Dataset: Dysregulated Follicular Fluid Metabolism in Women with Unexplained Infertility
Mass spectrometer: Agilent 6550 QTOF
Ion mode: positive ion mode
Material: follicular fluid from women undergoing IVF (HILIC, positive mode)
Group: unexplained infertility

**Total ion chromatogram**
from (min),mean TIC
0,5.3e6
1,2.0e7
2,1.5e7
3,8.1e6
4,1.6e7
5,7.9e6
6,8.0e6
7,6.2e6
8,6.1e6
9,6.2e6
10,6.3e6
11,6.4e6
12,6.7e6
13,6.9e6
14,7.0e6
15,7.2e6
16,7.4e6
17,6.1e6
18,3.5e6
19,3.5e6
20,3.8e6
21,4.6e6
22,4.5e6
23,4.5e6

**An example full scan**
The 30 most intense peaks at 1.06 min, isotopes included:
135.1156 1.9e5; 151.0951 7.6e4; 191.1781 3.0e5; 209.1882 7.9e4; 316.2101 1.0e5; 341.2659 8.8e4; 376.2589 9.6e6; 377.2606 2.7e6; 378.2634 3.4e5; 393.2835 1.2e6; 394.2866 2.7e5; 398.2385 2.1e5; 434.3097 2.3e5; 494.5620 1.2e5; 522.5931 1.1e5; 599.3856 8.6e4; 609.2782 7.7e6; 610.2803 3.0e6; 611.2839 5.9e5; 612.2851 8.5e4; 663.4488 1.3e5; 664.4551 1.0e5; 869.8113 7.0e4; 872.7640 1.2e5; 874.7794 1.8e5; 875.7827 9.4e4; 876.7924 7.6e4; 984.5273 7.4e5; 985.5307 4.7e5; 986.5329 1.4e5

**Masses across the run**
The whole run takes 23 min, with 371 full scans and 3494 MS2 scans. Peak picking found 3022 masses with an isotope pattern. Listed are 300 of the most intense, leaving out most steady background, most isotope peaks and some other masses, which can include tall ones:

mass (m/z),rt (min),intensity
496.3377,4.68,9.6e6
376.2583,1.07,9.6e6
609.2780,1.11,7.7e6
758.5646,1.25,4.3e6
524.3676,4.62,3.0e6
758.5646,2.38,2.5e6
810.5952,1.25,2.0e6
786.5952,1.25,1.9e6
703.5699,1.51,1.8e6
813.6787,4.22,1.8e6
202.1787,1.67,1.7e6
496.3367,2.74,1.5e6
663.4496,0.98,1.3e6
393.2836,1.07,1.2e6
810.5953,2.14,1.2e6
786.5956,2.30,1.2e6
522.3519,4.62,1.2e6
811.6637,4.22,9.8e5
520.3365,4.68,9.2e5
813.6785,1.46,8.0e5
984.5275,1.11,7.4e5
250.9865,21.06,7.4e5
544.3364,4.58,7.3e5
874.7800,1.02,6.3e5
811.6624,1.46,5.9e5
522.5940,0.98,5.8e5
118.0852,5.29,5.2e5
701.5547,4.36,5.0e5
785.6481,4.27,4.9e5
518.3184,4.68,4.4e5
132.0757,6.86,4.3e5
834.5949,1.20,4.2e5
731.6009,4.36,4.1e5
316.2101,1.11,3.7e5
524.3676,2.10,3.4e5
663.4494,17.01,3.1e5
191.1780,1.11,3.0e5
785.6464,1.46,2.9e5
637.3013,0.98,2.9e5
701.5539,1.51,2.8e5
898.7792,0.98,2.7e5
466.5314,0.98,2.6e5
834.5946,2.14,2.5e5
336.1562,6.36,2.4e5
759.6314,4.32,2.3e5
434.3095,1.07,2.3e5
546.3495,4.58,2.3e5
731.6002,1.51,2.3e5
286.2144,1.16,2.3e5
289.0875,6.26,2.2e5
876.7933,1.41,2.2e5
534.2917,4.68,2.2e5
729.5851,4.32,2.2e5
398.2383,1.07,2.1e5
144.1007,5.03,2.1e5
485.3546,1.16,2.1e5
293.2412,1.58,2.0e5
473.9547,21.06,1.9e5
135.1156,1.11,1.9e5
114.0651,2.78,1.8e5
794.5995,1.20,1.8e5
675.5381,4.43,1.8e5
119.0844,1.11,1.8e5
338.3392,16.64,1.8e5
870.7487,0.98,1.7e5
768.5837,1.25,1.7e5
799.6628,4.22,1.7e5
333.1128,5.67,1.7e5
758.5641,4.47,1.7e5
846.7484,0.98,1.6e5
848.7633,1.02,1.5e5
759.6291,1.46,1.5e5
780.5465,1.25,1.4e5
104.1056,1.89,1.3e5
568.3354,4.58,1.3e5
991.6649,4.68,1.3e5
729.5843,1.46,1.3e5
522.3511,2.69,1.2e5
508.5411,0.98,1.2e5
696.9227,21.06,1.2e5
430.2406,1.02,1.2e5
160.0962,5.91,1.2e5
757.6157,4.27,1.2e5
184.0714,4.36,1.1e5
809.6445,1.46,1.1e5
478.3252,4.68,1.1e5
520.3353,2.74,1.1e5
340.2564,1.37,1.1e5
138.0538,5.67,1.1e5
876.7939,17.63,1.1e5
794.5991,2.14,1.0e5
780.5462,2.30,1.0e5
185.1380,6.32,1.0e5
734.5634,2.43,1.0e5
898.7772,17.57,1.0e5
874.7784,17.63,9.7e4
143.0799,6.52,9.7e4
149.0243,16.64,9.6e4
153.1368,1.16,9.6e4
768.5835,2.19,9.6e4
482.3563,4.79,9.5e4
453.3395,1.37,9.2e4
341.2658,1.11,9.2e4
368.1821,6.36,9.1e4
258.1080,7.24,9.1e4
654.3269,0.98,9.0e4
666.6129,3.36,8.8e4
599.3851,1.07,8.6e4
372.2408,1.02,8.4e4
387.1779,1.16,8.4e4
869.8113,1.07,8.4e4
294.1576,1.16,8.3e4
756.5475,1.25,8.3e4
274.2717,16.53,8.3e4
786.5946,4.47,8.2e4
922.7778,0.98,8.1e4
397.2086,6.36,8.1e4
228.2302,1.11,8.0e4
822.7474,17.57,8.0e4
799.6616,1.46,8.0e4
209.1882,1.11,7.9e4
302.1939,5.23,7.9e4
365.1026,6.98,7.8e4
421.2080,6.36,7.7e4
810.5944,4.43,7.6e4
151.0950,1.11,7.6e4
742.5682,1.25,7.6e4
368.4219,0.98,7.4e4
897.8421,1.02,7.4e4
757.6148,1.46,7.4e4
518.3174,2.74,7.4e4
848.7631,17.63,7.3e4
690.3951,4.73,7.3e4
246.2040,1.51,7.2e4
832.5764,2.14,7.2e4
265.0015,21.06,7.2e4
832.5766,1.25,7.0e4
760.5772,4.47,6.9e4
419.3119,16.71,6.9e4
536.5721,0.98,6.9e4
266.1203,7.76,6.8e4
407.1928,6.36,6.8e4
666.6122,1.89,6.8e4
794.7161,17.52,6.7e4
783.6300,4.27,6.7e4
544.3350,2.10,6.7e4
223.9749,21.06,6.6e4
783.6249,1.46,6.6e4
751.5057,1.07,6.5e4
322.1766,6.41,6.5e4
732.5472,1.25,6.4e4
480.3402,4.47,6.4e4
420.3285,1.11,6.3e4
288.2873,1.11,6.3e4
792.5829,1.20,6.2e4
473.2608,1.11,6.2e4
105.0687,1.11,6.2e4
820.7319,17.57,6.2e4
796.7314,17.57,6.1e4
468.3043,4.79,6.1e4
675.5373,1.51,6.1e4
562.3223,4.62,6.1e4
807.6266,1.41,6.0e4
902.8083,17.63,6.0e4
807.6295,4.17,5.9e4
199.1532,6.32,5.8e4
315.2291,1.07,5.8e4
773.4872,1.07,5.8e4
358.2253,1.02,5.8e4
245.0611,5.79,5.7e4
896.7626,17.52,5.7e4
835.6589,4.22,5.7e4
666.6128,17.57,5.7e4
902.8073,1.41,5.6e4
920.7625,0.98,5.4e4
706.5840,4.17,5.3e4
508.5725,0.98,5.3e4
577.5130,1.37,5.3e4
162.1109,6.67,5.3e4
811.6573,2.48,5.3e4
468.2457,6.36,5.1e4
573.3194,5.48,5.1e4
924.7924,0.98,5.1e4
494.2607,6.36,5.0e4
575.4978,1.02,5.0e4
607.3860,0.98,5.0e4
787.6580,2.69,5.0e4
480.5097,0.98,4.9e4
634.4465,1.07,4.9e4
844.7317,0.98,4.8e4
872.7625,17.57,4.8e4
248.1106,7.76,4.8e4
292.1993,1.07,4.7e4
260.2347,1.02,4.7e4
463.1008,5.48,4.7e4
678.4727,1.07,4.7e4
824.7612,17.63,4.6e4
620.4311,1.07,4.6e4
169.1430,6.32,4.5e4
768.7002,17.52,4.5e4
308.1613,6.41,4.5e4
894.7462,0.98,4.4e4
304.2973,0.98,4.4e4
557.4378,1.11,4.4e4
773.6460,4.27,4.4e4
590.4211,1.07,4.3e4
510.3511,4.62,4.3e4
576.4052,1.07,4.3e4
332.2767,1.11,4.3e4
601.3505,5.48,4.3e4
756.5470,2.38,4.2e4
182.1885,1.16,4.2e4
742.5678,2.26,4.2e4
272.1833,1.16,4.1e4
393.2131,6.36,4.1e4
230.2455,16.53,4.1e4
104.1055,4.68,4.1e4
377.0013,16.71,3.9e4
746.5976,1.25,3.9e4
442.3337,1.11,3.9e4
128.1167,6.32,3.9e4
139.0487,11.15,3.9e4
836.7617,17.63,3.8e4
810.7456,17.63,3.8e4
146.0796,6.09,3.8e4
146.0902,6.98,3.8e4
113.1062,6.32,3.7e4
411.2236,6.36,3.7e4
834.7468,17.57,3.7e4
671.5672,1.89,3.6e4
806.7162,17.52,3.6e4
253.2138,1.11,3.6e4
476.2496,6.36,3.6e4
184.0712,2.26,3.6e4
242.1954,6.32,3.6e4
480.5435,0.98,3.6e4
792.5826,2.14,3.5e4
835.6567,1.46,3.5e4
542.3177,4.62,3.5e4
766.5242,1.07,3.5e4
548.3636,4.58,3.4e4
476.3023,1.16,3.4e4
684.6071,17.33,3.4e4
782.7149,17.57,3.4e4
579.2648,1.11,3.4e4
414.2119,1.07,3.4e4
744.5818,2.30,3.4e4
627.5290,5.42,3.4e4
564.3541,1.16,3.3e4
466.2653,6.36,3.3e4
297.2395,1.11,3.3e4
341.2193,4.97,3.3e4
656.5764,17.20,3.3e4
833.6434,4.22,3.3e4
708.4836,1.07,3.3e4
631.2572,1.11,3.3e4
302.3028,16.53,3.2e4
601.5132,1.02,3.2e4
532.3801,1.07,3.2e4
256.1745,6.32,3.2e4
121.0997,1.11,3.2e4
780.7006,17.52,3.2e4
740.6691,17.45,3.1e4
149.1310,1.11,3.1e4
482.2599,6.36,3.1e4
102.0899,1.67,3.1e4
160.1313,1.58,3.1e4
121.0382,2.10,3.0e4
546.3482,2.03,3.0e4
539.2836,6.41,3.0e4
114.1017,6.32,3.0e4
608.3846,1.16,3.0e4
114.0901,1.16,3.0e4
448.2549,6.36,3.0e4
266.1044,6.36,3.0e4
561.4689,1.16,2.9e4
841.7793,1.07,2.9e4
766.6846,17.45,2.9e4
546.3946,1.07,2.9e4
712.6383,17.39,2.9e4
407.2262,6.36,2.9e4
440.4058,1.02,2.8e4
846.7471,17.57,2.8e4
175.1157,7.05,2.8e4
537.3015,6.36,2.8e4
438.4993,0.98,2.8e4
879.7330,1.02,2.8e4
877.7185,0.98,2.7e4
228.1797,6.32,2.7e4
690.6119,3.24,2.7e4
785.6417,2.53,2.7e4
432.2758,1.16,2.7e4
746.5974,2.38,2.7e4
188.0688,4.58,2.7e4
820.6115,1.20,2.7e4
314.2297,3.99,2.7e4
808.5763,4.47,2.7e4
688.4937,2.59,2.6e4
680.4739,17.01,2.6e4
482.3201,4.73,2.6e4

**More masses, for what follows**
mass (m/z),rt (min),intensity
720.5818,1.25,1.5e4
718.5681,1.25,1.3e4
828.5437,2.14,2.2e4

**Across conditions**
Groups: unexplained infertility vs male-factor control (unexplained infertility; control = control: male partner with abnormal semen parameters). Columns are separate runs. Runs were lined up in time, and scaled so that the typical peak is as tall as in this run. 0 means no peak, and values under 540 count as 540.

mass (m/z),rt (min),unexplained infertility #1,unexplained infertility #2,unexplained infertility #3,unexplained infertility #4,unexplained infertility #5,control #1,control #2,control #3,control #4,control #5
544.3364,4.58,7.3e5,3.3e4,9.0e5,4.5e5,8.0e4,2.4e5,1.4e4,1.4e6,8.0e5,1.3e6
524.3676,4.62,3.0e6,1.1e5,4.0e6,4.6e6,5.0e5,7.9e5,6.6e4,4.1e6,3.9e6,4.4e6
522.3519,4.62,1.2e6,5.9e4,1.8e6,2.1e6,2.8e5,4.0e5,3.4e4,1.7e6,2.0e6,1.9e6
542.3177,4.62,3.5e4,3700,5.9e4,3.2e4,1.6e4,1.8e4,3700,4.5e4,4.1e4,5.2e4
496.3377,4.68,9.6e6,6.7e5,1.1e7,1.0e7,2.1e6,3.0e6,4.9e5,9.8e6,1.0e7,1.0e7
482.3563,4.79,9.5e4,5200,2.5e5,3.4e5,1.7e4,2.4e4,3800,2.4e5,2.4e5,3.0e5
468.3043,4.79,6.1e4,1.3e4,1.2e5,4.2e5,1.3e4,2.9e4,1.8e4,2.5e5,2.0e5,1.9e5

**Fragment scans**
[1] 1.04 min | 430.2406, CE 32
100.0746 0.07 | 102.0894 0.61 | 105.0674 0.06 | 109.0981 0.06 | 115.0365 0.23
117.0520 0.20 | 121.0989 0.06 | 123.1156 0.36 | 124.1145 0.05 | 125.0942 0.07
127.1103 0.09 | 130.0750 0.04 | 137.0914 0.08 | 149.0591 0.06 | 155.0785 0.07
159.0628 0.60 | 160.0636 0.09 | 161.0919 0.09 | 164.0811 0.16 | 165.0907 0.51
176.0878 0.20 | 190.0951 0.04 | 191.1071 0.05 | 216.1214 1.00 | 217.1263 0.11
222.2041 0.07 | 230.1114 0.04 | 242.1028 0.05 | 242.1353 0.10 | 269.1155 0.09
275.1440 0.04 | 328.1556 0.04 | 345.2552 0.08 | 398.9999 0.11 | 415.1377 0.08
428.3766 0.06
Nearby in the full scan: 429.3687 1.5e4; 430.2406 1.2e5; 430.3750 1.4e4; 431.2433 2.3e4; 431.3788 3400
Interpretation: [M+H]+ of C21H35NO8, probably COC(=O)CCC(=O)OCCN1C(C)(C)CC(OC(=O)CCC(=O)OC)CC1(C)C. A better scan would help confirm this. (p = 0.73).
Assigned peaks:
100.0746 = C5H10NO+
102.0894 = C5H12NO+
121.0989 = C9H13+
123.1156 = C9H15+
125.0942 = C8H13O+
127.1103 = C8H15O+
159.0628 = C7H11O4+ from *CCOC(=O)CCC(=O)OC
164.0811 = C10H12O2+•
216.1214 = C10H18NO4+
242.1353 = C12H20NO4+
Ranked candidates for C21H35NO8 [M+H]+:
COC(=O)CCC(=O)OCCN1C(C)(C)CC(OC(=O)CCC(=O)OC)CC1(C)C 73%
other 27%

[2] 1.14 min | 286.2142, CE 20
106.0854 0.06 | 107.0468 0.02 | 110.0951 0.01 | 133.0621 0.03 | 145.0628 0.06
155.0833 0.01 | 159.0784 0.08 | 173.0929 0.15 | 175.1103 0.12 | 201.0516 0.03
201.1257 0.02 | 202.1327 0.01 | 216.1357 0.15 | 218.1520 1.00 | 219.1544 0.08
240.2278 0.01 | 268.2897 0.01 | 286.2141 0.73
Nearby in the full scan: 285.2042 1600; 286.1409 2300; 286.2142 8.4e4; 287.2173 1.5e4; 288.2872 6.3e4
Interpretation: Likely Pentazocine, CC(C)=CCN1CCC2(C)c3cc(O)ccc3CC1C2C or a close isomer (C19H27NO, [M+H]+). (p = 0.78). Likely class: Morphinans.
Assigned peaks:
145.0628 = C10H9O+
159.0784 = C11H11O+
175.1103 = C12H15O+
216.1357 = C14H18NO+ loss of C5H10
218.1520 = C14H20NO+ loss of C5H8
286.2141 = precursor
Ranked candidates for C19H27NO [M+H]+:
Pentazocine, CC(C)=CCN1CCC2(C)c3cc(O)ccc3CC1C2C 32%
CC(C)=CCN1CCC2(C)c3cc(O)ccc3CCC2C1 11%
C=CC(C)(C)N1CCC2(C)CC(Cc3ccc(O)cc32)C1 6%
CC(C)=CCN1CCC2(C)Cc3cc(O)ccc3C1C2C 5%
CC(C)=CCN1CCC2(C)CC(Cc3ccc(O)cc32)C1 3%
other 43%

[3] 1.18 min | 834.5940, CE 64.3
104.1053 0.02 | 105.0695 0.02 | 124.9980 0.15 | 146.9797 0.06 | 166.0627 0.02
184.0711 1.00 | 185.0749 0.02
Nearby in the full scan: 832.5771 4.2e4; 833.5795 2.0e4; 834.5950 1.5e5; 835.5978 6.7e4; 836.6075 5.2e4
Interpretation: Likely the lipid PC 40:6 (C48H84NO8P, [M+H]+). (p = 0.85).
Assigned peaks:
124.9980 = C2H6O4P+
184.0711 = C5H15NO4P+

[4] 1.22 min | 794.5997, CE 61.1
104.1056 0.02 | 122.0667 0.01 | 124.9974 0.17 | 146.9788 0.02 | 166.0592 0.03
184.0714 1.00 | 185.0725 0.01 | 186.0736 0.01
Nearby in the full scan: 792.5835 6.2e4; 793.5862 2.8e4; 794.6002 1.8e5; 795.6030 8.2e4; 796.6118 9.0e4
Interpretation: Lipid: PC O-38:5 (C46H84NO7P, [M+H]+).
Assigned peaks:
184.0714 = C5H15NO4P+

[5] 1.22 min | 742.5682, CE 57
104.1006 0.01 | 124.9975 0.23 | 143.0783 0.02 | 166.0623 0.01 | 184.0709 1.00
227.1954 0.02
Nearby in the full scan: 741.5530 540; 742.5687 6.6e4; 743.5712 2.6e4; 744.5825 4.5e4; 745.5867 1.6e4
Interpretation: Lipid: PC O-34:3 (C42H80NO7P, [M+H]+).
Assigned peaks:
124.9975 = C2H6O4P+
184.0709 = C5H15NO4P+

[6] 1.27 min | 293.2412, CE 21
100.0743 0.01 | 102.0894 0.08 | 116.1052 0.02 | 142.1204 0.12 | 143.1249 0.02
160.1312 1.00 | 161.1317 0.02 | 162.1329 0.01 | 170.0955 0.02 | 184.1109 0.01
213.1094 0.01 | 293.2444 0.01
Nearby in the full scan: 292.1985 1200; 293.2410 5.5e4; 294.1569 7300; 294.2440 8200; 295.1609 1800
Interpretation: Tentatively Edetol, CC(O)CN(CCN(CC(C)O)CC(C)O)CC(C)O (C14H32N2O4, [M+H]+). (p = 0.53). Likely class: Organonitrogen compounds.
Assigned peaks:
102.0894 = C5H12NO+
142.1204 = C8H16NO+
160.1312 = C8H18NO2+
Ranked candidates for C14H32N2O4 [M+H]+:
Edetol, CC(O)CN(CCN(CC(C)O)CC(C)O)CC(C)O 53%
other 47%

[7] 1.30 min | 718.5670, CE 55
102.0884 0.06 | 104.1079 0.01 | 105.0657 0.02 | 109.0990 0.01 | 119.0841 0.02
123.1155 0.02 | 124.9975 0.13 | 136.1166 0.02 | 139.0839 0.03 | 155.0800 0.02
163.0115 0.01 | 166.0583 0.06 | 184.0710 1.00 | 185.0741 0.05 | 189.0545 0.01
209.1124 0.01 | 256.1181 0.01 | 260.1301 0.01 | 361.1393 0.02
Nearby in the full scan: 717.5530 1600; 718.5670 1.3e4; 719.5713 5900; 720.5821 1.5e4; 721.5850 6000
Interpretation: Level 3: PC O-32:1 | C40H80NO7P | [M+H]+.
Assigned peaks:
124.9975 = C2H6O4P+
184.0710 = C5H15NO4P+

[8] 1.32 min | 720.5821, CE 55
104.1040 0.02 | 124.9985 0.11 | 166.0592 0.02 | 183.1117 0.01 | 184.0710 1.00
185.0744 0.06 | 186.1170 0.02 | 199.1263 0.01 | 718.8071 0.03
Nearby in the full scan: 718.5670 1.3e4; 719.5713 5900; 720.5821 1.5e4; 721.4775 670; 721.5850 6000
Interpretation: [M+H]+ of PC O-32:0, C40H82NO7P (rule-based lipid annotation).
Assigned peaks:
124.9985 = C2H6O4P+
184.0710 = C5H15NO4P+

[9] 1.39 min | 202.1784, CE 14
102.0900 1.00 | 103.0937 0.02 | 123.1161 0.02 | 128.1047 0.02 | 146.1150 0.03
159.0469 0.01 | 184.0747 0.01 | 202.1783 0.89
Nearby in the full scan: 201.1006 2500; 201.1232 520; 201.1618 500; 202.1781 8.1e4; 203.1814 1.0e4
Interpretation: [M+H]+ of C11H23NO2, probably 4-Hydroxy-1-(2-hydroxyethyl)-2,2,6,6-tetramethylpiperidine, CC1(C)CC(O)CC(C)(C)N1CCO. (p = 0.71).
Assigned peaks:
102.0900 = C5H12NO+
202.1783 = precursor
Ranked candidates for C11H23NO2 [M+H]+:
4-Hydroxy-1-(2-hydroxyethyl)-2,2,6,6-tetramethylpiperidine, CC1(C)CC(O)CC(C)(C)N1CCO 71%
1-(2-hydroxyethyl)-2,2,5,6-tetramethylpiperidin-4-ol, CC1C(O)CC(C)(C)N(CCO)C1C 3%
other 26%

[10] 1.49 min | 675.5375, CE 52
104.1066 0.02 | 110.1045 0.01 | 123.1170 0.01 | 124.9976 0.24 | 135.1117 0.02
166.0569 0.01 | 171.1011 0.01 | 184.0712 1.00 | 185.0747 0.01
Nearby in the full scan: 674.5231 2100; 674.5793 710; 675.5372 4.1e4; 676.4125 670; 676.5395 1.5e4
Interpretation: sphingomyelin; SM 32:1;O2; C37H75N2O6P; [M+H]+.
Assigned peaks:
184.0712 = C5H15NO4P+

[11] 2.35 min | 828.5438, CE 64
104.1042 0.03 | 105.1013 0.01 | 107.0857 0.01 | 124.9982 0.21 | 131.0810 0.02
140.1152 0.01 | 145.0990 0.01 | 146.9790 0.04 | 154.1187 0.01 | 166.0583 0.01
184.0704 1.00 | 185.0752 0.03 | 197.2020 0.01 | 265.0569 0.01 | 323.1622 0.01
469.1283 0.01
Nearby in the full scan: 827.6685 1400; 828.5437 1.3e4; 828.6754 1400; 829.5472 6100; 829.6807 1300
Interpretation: Likely the lipid PC 40:9 (C48H78NO8P, [M+H]+). (p = 0.85).
Assigned peaks:
124.9982 = C2H6O4P+
184.0704 = C5H15NO4P+

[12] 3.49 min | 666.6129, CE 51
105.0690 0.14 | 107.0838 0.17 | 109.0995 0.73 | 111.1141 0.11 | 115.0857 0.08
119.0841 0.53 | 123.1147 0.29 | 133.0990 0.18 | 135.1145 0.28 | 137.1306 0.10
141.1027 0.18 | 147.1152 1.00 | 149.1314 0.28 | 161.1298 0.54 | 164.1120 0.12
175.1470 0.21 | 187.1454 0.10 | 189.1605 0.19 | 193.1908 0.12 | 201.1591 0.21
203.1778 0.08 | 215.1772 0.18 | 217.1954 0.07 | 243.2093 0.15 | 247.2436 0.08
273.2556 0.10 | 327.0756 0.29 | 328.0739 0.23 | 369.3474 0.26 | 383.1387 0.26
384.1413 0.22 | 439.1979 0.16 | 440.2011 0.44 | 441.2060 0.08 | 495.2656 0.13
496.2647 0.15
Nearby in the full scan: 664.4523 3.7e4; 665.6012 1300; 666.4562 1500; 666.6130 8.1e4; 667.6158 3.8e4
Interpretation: Likely the lipid CE 18:2 (C45H76O2, [M+NH4]+). (p = 0.83).
Assigned peaks:
105.0690 = C8H9+
107.0838 = C8H11+
109.0995 = C8H13+
119.0841 = C9H11+
123.1147 = C9H15+
133.0990 = C10H13+
135.1145 = C10H15+
137.1306 = C10H17+
147.1152 = C11H15+
149.1314 = C11H17+
161.1298 = C12H17+
175.1470 = C13H19+
187.1454 = C14H19+
203.1778 = C15H23+
215.1772 = C16H23+
273.2556 = C20H33+
369.3474 = C27H45+

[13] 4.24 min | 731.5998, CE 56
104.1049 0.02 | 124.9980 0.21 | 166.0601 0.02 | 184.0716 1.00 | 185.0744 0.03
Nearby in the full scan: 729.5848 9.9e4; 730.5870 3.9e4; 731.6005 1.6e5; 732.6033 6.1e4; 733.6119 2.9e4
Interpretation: Fragments are those of a sphingomyelin. Mass fits SM 36:1;O2, C41H83N2O6P, as [M+H]+.
Assigned peaks:
124.9980 = C2H6O4P+
184.0716 = C5H15NO4P+

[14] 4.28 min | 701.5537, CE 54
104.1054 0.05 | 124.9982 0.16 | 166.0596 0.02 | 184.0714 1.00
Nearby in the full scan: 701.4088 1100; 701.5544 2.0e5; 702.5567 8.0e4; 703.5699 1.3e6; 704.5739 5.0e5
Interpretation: Lipid SM 34:2;O2 (C39H77N2O6P, [M+H]+); chains and positions are not fixed. (p = 0.99).
Assigned peaks:
104.1054 = C5H14NO+
124.9982 = C2H6O4P+
184.0714 = C5H15NO4P+

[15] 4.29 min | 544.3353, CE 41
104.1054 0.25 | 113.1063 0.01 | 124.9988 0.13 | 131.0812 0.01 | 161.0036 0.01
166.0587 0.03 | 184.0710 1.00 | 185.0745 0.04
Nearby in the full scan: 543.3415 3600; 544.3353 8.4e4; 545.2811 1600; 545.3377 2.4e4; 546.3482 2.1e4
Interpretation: Level 3: LPC 20:4 | C28H50NO7P | [M+H]+.
Assigned peaks:
104.1054 = C5H14NO+
124.9988 = C2H6O4P+
184.0710 = C5H15NO4P+

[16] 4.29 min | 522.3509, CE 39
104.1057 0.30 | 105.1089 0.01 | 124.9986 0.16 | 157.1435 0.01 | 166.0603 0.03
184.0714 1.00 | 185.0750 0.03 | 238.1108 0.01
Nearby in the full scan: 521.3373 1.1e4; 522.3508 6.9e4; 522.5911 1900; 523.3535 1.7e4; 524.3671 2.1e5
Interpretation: [M+H]+ of LPC 18:1, C26H52NO7P (rule-based lipid annotation). The chain is known only by its carbons and double bonds.
Assigned peaks:
104.1057 = C5H14NO+
124.9986 = C2H6O4P+
184.0714 = C5H15NO4P+

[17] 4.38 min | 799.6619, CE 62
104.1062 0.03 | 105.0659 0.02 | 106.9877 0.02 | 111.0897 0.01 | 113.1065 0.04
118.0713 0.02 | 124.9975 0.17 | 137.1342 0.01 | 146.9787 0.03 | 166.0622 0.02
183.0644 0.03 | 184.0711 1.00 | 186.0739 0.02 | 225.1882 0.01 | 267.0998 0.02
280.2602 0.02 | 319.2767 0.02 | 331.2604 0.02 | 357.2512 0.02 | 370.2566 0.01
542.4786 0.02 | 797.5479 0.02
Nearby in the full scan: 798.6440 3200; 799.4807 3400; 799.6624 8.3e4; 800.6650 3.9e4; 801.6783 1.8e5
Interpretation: Lipid SM 41:2;O2 (C46H91N2O6P, [M+H]+); chains and positions are not fixed. (p = 0.93).
Assigned peaks:
184.0711 = C5H15NO4P+

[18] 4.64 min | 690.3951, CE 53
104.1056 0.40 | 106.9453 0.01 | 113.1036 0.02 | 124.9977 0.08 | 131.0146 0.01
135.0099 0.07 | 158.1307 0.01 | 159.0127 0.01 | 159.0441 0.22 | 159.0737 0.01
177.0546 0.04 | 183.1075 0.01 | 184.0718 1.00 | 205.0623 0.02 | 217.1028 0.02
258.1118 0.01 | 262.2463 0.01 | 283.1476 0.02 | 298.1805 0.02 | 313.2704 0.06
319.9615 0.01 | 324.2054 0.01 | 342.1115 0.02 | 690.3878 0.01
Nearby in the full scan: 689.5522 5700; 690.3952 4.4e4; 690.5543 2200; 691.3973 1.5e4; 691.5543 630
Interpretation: Likely the lipid PC 26:4;O3 (C34H60NO11P, [M+H]+). (p = 0.80).
Assigned peaks:
104.1056 = C5H14NO+
124.9977 = C2H6O4P+
184.0718 = C5H15NO4P+
313.2704 = C19H37O3+
690.3878 = precursor

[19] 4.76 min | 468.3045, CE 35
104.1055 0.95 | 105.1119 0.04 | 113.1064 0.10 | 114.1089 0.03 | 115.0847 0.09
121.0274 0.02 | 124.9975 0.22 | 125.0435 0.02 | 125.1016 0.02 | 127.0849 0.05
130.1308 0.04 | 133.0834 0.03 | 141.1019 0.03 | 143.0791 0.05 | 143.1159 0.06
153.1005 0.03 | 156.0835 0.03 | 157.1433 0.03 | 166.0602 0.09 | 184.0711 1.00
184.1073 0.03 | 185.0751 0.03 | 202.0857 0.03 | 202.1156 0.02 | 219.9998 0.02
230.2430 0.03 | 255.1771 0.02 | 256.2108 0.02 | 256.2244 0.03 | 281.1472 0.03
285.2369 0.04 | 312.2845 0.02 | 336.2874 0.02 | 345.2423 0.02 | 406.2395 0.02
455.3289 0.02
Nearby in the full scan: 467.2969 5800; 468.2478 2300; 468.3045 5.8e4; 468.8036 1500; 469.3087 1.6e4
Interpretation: Lipid: LPC 14:0 (C22H46NO7P, [M+H]+).
Assigned peaks:
104.1055 = C5H14NO+
124.9975 = C2H6O4P+
166.0602 = C5H13NO3P+
184.0711 = C5H15NO4P+

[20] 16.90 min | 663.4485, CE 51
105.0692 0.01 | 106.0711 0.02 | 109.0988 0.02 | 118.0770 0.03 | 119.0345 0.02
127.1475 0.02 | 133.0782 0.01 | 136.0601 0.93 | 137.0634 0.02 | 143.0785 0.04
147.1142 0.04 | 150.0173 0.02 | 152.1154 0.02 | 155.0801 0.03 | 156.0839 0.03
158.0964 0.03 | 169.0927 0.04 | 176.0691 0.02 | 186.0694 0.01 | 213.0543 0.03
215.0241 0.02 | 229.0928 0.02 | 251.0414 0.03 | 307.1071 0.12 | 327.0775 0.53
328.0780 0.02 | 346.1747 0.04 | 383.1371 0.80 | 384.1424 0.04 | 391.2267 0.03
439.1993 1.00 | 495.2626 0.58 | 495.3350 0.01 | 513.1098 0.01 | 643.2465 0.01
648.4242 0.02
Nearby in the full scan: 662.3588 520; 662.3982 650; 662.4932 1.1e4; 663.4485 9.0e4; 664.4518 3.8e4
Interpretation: Likely Tris(2,4-di-tert-butylphenyl)phosphate, CC(C)(C)c1ccc(OP(=O)(Oc2ccc(C(C)(C)C)cc2C(C)(C)C)Oc2ccc(C(C)(C)C)cc2C(C)(C)C)c(C(C)(C)C)c1 or a close isomer (C42H63O4P, [M+H]+).

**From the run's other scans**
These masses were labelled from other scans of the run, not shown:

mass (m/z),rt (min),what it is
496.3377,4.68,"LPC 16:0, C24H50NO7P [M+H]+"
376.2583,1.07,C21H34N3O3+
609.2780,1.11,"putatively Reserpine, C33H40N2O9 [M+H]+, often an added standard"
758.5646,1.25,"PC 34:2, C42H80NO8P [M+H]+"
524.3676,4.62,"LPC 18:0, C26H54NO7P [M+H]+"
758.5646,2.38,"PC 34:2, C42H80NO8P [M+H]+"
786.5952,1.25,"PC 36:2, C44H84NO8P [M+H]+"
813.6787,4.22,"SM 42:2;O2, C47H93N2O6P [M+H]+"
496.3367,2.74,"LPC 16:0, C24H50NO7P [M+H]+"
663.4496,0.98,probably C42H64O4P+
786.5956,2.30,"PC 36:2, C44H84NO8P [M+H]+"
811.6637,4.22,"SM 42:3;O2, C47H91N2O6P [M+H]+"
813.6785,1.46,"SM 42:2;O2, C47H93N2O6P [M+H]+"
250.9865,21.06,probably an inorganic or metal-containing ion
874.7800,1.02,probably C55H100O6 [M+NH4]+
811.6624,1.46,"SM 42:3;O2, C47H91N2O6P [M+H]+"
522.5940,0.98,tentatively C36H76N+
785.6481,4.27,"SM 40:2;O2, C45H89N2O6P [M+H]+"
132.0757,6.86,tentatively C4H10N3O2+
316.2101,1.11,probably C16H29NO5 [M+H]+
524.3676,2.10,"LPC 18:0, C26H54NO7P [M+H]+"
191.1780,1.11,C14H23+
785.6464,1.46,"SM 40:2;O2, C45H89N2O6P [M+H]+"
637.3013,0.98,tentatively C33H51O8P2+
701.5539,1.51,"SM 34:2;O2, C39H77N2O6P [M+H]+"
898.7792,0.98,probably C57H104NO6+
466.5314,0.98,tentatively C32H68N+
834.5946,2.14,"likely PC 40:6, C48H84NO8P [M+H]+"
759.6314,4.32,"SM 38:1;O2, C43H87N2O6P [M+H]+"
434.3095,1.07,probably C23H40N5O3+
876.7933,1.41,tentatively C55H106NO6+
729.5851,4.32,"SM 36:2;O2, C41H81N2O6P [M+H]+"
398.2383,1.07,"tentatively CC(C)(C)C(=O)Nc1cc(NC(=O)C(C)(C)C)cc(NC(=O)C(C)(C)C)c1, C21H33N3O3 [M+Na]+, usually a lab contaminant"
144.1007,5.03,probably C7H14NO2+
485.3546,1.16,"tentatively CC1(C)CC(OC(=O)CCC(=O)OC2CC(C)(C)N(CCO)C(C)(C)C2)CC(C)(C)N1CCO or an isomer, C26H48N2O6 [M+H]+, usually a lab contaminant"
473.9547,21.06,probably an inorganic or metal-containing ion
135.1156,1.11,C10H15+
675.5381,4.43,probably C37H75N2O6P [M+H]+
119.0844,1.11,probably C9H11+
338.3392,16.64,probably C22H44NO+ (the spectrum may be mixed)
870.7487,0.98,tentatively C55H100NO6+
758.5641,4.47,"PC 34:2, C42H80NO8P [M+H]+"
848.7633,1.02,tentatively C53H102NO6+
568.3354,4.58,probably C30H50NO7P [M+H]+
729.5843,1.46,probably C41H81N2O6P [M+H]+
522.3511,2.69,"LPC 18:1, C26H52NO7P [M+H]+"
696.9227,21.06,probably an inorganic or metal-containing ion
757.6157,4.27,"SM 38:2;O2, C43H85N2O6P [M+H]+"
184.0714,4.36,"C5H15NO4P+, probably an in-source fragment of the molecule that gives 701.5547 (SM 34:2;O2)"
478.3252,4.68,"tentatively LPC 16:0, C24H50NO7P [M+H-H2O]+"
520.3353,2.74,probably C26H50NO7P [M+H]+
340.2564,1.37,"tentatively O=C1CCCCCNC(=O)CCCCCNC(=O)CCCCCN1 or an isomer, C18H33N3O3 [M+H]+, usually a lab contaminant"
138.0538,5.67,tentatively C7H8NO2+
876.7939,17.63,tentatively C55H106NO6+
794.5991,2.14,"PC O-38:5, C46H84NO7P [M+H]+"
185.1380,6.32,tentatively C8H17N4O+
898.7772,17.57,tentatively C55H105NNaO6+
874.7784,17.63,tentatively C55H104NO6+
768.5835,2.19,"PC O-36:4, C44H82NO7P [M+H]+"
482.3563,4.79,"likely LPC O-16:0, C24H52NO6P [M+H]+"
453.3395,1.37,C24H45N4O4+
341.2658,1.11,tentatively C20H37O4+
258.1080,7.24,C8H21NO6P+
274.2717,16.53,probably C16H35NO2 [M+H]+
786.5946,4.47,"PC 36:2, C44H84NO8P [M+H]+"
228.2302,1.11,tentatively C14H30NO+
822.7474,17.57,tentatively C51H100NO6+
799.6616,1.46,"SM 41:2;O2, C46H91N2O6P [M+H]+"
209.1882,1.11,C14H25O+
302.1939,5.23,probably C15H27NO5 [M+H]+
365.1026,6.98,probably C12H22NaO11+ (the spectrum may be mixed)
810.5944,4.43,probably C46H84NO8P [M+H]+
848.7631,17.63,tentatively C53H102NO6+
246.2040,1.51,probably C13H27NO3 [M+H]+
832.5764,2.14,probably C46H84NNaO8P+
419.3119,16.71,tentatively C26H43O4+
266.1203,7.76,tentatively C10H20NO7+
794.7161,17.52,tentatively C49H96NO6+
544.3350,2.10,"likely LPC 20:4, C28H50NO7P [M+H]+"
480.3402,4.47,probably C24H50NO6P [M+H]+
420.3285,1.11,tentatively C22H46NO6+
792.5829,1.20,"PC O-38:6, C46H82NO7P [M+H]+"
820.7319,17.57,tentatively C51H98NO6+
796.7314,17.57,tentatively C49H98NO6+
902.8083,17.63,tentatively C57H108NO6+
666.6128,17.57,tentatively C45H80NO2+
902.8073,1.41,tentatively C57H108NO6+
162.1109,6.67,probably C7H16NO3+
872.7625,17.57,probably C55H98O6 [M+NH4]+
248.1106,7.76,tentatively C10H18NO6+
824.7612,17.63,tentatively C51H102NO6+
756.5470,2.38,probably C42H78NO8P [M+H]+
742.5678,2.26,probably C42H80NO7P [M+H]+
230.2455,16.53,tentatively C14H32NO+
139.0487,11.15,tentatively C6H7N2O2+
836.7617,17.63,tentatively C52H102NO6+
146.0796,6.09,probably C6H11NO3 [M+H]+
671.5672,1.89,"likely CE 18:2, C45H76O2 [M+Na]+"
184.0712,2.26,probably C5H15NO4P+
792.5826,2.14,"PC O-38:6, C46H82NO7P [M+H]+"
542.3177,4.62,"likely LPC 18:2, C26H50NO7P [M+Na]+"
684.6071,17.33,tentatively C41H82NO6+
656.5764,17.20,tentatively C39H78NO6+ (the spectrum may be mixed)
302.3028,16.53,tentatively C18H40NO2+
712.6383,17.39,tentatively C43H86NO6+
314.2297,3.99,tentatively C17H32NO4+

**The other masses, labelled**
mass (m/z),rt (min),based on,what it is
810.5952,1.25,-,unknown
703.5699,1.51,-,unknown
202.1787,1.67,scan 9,"likely 4-Hydroxy-1-(2-hydroxyethyl)-2,2,6,6-tetramethylpiperidine, C11H23NO2 [M+H]+, usually a lab contaminant"
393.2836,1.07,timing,"probably [M+NH4]+ of the molecule that gives 398.2383 (C21H33N3O3), usually a lab contaminant"
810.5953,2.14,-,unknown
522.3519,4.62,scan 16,"LPC 18:1, C26H52NO7P [M+H]+"
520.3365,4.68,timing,probably [M+H]+ of the molecule that gives 542.3177 (likely LPC 18:2)
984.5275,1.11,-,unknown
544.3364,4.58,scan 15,"LPC 20:4, C28H50NO7P [M+H]+"
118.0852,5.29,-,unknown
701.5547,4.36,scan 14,"SM 34:2;O2, C39H77N2O6P [M+H]+"
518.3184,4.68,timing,probably [M+Na]+ of the molecule that gives 496.3377 (LPC 16:0)
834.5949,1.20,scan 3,"likely PC 40:6, C48H84NO8P [M+H]+"
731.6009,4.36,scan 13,"SM 36:1;O2, C41H83N2O6P [M+H]+"
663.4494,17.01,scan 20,"likely Tris(2,4-di-tert-butylphenyl)phosphate or an isomer, C42H63O4P [M+H]+, usually a lab contaminant"
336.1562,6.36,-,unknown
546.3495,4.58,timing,probably [M+Na]+ of the molecule that gives 524.3676 (LPC 18:0)
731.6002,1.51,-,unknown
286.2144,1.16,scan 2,"likely Pentazocine or an isomer, C19H27NO [M+H]+"
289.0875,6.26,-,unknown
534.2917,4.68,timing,probably [M+K]+ of the molecule that gives 496.3377 (LPC 16:0)
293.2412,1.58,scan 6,"tentatively Edetol, C14H32N2O4 [M+H]+, usually a lab contaminant"
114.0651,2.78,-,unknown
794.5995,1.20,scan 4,"PC O-38:5, C46H84NO7P [M+H]+"
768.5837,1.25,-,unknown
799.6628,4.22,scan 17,"SM 41:2;O2, C46H91N2O6P [M+H]+"
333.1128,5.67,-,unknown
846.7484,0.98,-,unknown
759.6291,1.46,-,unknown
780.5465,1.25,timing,probably [M+Na]+ of the molecule that gives 758.5646 (PC 34:2)
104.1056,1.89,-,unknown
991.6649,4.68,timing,probably [2M+H]+ of the molecule that gives 496.3377 (LPC 16:0)
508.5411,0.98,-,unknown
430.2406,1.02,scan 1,"likely COC(=O)CCC(=O)OCCN1C(C)(C)CC(OC(=O)CCC(=O)OC)CC1(C)C, C21H35NO8 [M+H]+, usually a lab contaminant"
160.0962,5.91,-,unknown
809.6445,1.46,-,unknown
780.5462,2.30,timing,probably [M+Na]+ of the molecule that gives 758.5646 (PC 34:2)
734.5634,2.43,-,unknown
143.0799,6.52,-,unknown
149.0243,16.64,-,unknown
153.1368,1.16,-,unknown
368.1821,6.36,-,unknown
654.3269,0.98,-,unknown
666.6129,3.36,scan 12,"likely CE 18:2, C45H76O2 [M+NH4]+"
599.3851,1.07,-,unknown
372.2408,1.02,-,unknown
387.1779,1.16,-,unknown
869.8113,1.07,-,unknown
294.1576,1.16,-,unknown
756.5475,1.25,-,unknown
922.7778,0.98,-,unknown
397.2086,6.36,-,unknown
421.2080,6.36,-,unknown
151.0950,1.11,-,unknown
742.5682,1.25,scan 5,"PC O-34:3, C42H80NO7P [M+H]+"
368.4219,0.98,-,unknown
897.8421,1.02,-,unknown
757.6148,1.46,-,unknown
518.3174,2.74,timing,probably [M+Na]+ of the molecule that gives 496.3367 (LPC 16:0)
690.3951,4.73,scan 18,"likely PC 26:4;O3, C34H60NO11P [M+H]+"
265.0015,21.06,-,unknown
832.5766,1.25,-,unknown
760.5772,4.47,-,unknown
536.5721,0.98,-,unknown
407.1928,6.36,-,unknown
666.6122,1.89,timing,probably [M+NH4]+ of the molecule that gives 671.5672 (likely CE 18:2)
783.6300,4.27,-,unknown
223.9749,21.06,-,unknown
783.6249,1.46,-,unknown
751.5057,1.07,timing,"probably [2M+H]+ of the molecule that gives 398.2383 (C21H33N3O3), usually a lab contaminant"
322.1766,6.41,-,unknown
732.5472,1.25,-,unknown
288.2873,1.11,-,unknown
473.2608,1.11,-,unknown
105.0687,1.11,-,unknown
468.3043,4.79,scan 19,"LPC 14:0, C22H46NO7P [M+H]+"
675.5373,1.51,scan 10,"SM 32:1;O2, C37H75N2O6P [M+H]+"
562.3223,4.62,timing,probably [M+K]+ of the molecule that gives 524.3676 (LPC 18:0)
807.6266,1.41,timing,probably [M+Na]+ of the molecule that gives 785.6464 (SM 40:2;O2)
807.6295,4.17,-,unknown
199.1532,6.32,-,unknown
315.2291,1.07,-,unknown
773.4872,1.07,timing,"probably [2M+Na]+ of the molecule that gives 398.2383 (C21H33N3O3), usually a lab contaminant"
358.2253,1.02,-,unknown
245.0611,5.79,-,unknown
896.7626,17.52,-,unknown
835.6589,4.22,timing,probably [M+Na]+ of the molecule that gives 813.6787 (SM 42:2;O2)
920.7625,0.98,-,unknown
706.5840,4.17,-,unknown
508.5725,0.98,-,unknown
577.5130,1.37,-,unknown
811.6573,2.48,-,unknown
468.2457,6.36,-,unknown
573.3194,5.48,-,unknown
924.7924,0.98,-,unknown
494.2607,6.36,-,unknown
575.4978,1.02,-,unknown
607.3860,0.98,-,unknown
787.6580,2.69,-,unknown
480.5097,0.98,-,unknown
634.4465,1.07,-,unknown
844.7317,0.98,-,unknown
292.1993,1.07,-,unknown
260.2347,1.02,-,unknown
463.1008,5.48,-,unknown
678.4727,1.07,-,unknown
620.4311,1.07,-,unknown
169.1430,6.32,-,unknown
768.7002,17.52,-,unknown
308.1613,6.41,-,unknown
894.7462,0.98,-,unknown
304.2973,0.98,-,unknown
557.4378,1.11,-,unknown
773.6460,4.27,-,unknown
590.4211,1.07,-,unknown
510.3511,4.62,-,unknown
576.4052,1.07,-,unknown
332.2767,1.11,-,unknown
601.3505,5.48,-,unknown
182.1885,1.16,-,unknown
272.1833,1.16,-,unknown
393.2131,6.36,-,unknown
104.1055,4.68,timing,probably an in-source fragment of the molecule that gives 522.3519 (LPC 18:1)
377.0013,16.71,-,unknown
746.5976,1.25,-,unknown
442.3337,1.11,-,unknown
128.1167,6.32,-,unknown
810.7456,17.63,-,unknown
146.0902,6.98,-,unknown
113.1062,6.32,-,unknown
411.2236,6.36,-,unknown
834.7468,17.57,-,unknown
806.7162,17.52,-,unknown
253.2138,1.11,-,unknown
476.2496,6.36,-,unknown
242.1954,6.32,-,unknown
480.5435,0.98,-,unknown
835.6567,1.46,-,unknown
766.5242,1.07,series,"probably an ethoxylated polymer, in a series 44.026 Da apart in neutral mass"
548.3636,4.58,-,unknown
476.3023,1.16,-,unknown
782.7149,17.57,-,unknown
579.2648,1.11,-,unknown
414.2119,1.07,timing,"probably [M+K]+ of the molecule that gives 398.2383 (C21H33N3O3), usually a lab contaminant"
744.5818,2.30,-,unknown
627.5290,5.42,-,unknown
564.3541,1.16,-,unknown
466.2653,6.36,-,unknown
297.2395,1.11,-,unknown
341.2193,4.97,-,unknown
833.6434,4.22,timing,probably [M+Na]+ of the molecule that gives 811.6637 (SM 42:3;O2)
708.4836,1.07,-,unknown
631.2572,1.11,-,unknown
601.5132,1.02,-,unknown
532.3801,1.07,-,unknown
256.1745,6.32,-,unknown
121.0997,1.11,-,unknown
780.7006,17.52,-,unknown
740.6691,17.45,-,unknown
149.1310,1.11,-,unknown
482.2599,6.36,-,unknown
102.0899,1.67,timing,"probably an in-source fragment of the molecule that gives 202.1787 (C11H23NO2), usually a lab contaminant"
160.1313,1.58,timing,"probably an in-source fragment of the molecule that gives 293.2412 (tentatively Edetol), usually a lab contaminant"
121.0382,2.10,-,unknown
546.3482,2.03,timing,probably [M+Na]+ of the molecule that gives 524.3676 (LPC 18:0)
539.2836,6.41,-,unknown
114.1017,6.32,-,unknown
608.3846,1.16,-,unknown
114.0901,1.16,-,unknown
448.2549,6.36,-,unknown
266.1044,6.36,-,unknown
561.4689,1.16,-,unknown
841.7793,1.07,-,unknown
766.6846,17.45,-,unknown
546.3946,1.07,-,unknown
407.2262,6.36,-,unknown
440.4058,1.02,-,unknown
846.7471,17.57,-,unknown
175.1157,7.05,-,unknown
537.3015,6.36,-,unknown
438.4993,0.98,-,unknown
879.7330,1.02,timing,probably [M+Na]+ of the molecule that gives 874.7800 (C55H100O6)
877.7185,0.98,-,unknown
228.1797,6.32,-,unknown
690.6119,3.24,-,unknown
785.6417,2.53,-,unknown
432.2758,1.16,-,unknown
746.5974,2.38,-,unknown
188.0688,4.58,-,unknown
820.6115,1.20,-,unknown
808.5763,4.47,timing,probably [M+Na]+ of the molecule that gives 786.5946 (PC 36:2)
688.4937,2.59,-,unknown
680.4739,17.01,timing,"probably [M+NH4]+ of the molecule that gives 663.4494 (likely Tris(2,4-di-tert-butylphenyl)phosphate or an isomer), usually a lab contaminant"
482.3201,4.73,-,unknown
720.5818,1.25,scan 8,"PC O-32:0, C40H82NO7P [M+H]+"
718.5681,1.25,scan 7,"PC O-32:1, C40H80NO7P [M+H]+"
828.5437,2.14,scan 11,"likely PC 40:9, C48H78NO8P [M+H]+"

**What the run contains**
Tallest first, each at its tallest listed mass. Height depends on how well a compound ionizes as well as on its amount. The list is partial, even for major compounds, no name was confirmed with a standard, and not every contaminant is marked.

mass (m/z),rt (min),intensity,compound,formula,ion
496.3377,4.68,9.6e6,LPC 16:0,C24H50NO7P,[M+H]+
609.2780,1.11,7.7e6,"putatively Reserpine, often an added standard",C33H40N2O9,[M+H]+
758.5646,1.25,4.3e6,PC 34:2,C42H80NO8P,[M+H]+
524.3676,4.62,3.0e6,LPC 18:0,C26H54NO7P,[M+H]+
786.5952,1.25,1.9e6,PC 36:2,C44H84NO8P,[M+H]+
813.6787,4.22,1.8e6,SM 42:2;O2,C47H93N2O6P,[M+H]+
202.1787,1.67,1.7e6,"likely 4-Hydroxy-1-(2-hydroxyethyl)-2,2,6,6-tetramethylpiperidine, usually a lab contaminant",C11H23NO2,[M+H]+
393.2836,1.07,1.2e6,"tentatively CC(C)(C)C(=O)Nc1cc(NC(=O)C(C)(C)C)cc(NC(=O)C(C)(C)C)c1, usually a lab contaminant",C21H33N3O3,probably [M+NH4]+
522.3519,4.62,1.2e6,LPC 18:1,C26H52NO7P,[M+H]+
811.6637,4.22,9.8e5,SM 42:3;O2,C47H91N2O6P,[M+H]+
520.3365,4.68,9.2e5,likely LPC 18:2,C26H50NO7P,probably [M+H]+
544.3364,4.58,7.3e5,LPC 20:4,C28H50NO7P,[M+H]+
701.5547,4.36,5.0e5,SM 34:2;O2,C39H77N2O6P,[M+H]+
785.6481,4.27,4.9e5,SM 40:2;O2,C45H89N2O6P,[M+H]+
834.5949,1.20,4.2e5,likely PC 40:6,C48H84NO8P,[M+H]+
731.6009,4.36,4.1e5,SM 36:1;O2,C41H83N2O6P,[M+H]+
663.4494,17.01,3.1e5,"likely Tris(2,4-di-tert-butylphenyl)phosphate or an isomer, usually a lab contaminant",C42H63O4P,[M+H]+
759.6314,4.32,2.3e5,SM 38:1;O2,C43H87N2O6P,[M+H]+
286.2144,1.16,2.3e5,likely Pentazocine or an isomer,C19H27NO,[M+H]+
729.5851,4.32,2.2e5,SM 36:2;O2,C41H81N2O6P,[M+H]+
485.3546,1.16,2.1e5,"tentatively CC1(C)CC(OC(=O)CCC(=O)OC2CC(C)(C)N(CCO)C(C)(C)C2)CC(C)(C)N1CCO or an isomer, usually a lab contaminant",C26H48N2O6,[M+H]+
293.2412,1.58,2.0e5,"tentatively Edetol, usually a lab contaminant",C14H32N2O4,[M+H]+
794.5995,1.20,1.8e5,PC O-38:5,C46H84NO7P,[M+H]+
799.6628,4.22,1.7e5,SM 41:2;O2,C46H91N2O6P,[M+H]+
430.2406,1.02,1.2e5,"likely COC(=O)CCC(=O)OCCN1C(C)(C)CC(OC(=O)CCC(=O)OC)CC1(C)C, usually a lab contaminant",C21H35NO8,[M+H]+
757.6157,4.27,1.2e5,SM 38:2;O2,C43H85N2O6P,[M+H]+
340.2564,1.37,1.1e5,"tentatively O=C1CCCCCNC(=O)CCCCCNC(=O)CCCCCN1 or an isomer, usually a lab contaminant",C18H33N3O3,[M+H]+
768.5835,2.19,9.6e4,PC O-36:4,C44H82NO7P,[M+H]+
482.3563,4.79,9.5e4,likely LPC O-16:0,C24H52NO6P,[M+H]+
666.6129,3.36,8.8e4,likely CE 18:2,C45H76O2,[M+NH4]+
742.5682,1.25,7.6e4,PC O-34:3,C42H80NO7P,[M+H]+
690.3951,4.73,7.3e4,likely PC 26:4;O3,C34H60NO11P,[M+H]+
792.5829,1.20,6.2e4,PC O-38:6,C46H82NO7P,[M+H]+
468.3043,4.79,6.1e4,LPC 14:0,C22H46NO7P,[M+H]+
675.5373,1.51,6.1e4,SM 32:1;O2,C37H75N2O6P,[M+H]+
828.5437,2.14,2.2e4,likely PC 40:9,C48H78NO8P,[M+H]+
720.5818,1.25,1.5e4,PC O-32:0,C40H82NO7P,[M+H]+
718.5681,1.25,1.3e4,PC O-32:1,C40H80NO7P,[M+H]+

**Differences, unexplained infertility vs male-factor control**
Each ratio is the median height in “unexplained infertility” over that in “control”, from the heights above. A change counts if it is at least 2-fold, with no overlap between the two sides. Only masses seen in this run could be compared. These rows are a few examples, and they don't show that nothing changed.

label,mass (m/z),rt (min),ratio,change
"LPC 16:0, C24H50NO7P [M+H]+",496.3377,4.68,0.98,no clear change
"likely LPC 18:2, C26H50NO7P [M+Na]+",542.3177,4.62,0.78,no clear change
"LPC 18:0, C26H54NO7P [M+H]+",524.3676,4.62,0.77,no clear change
"LPC 18:1, C26H52NO7P [M+H]+",522.3519,4.62,0.71,no clear change
"LPC 20:4, C28H50NO7P [M+H]+",544.3364,4.58,0.56,no clear change
"likely LPC O-16:0, C24H52NO6P [M+H]+",482.3563,4.79,0.4,no clear change
"LPC 14:0, C22H46NO7P [M+H]+",468.3043,4.79,0.32,no clear change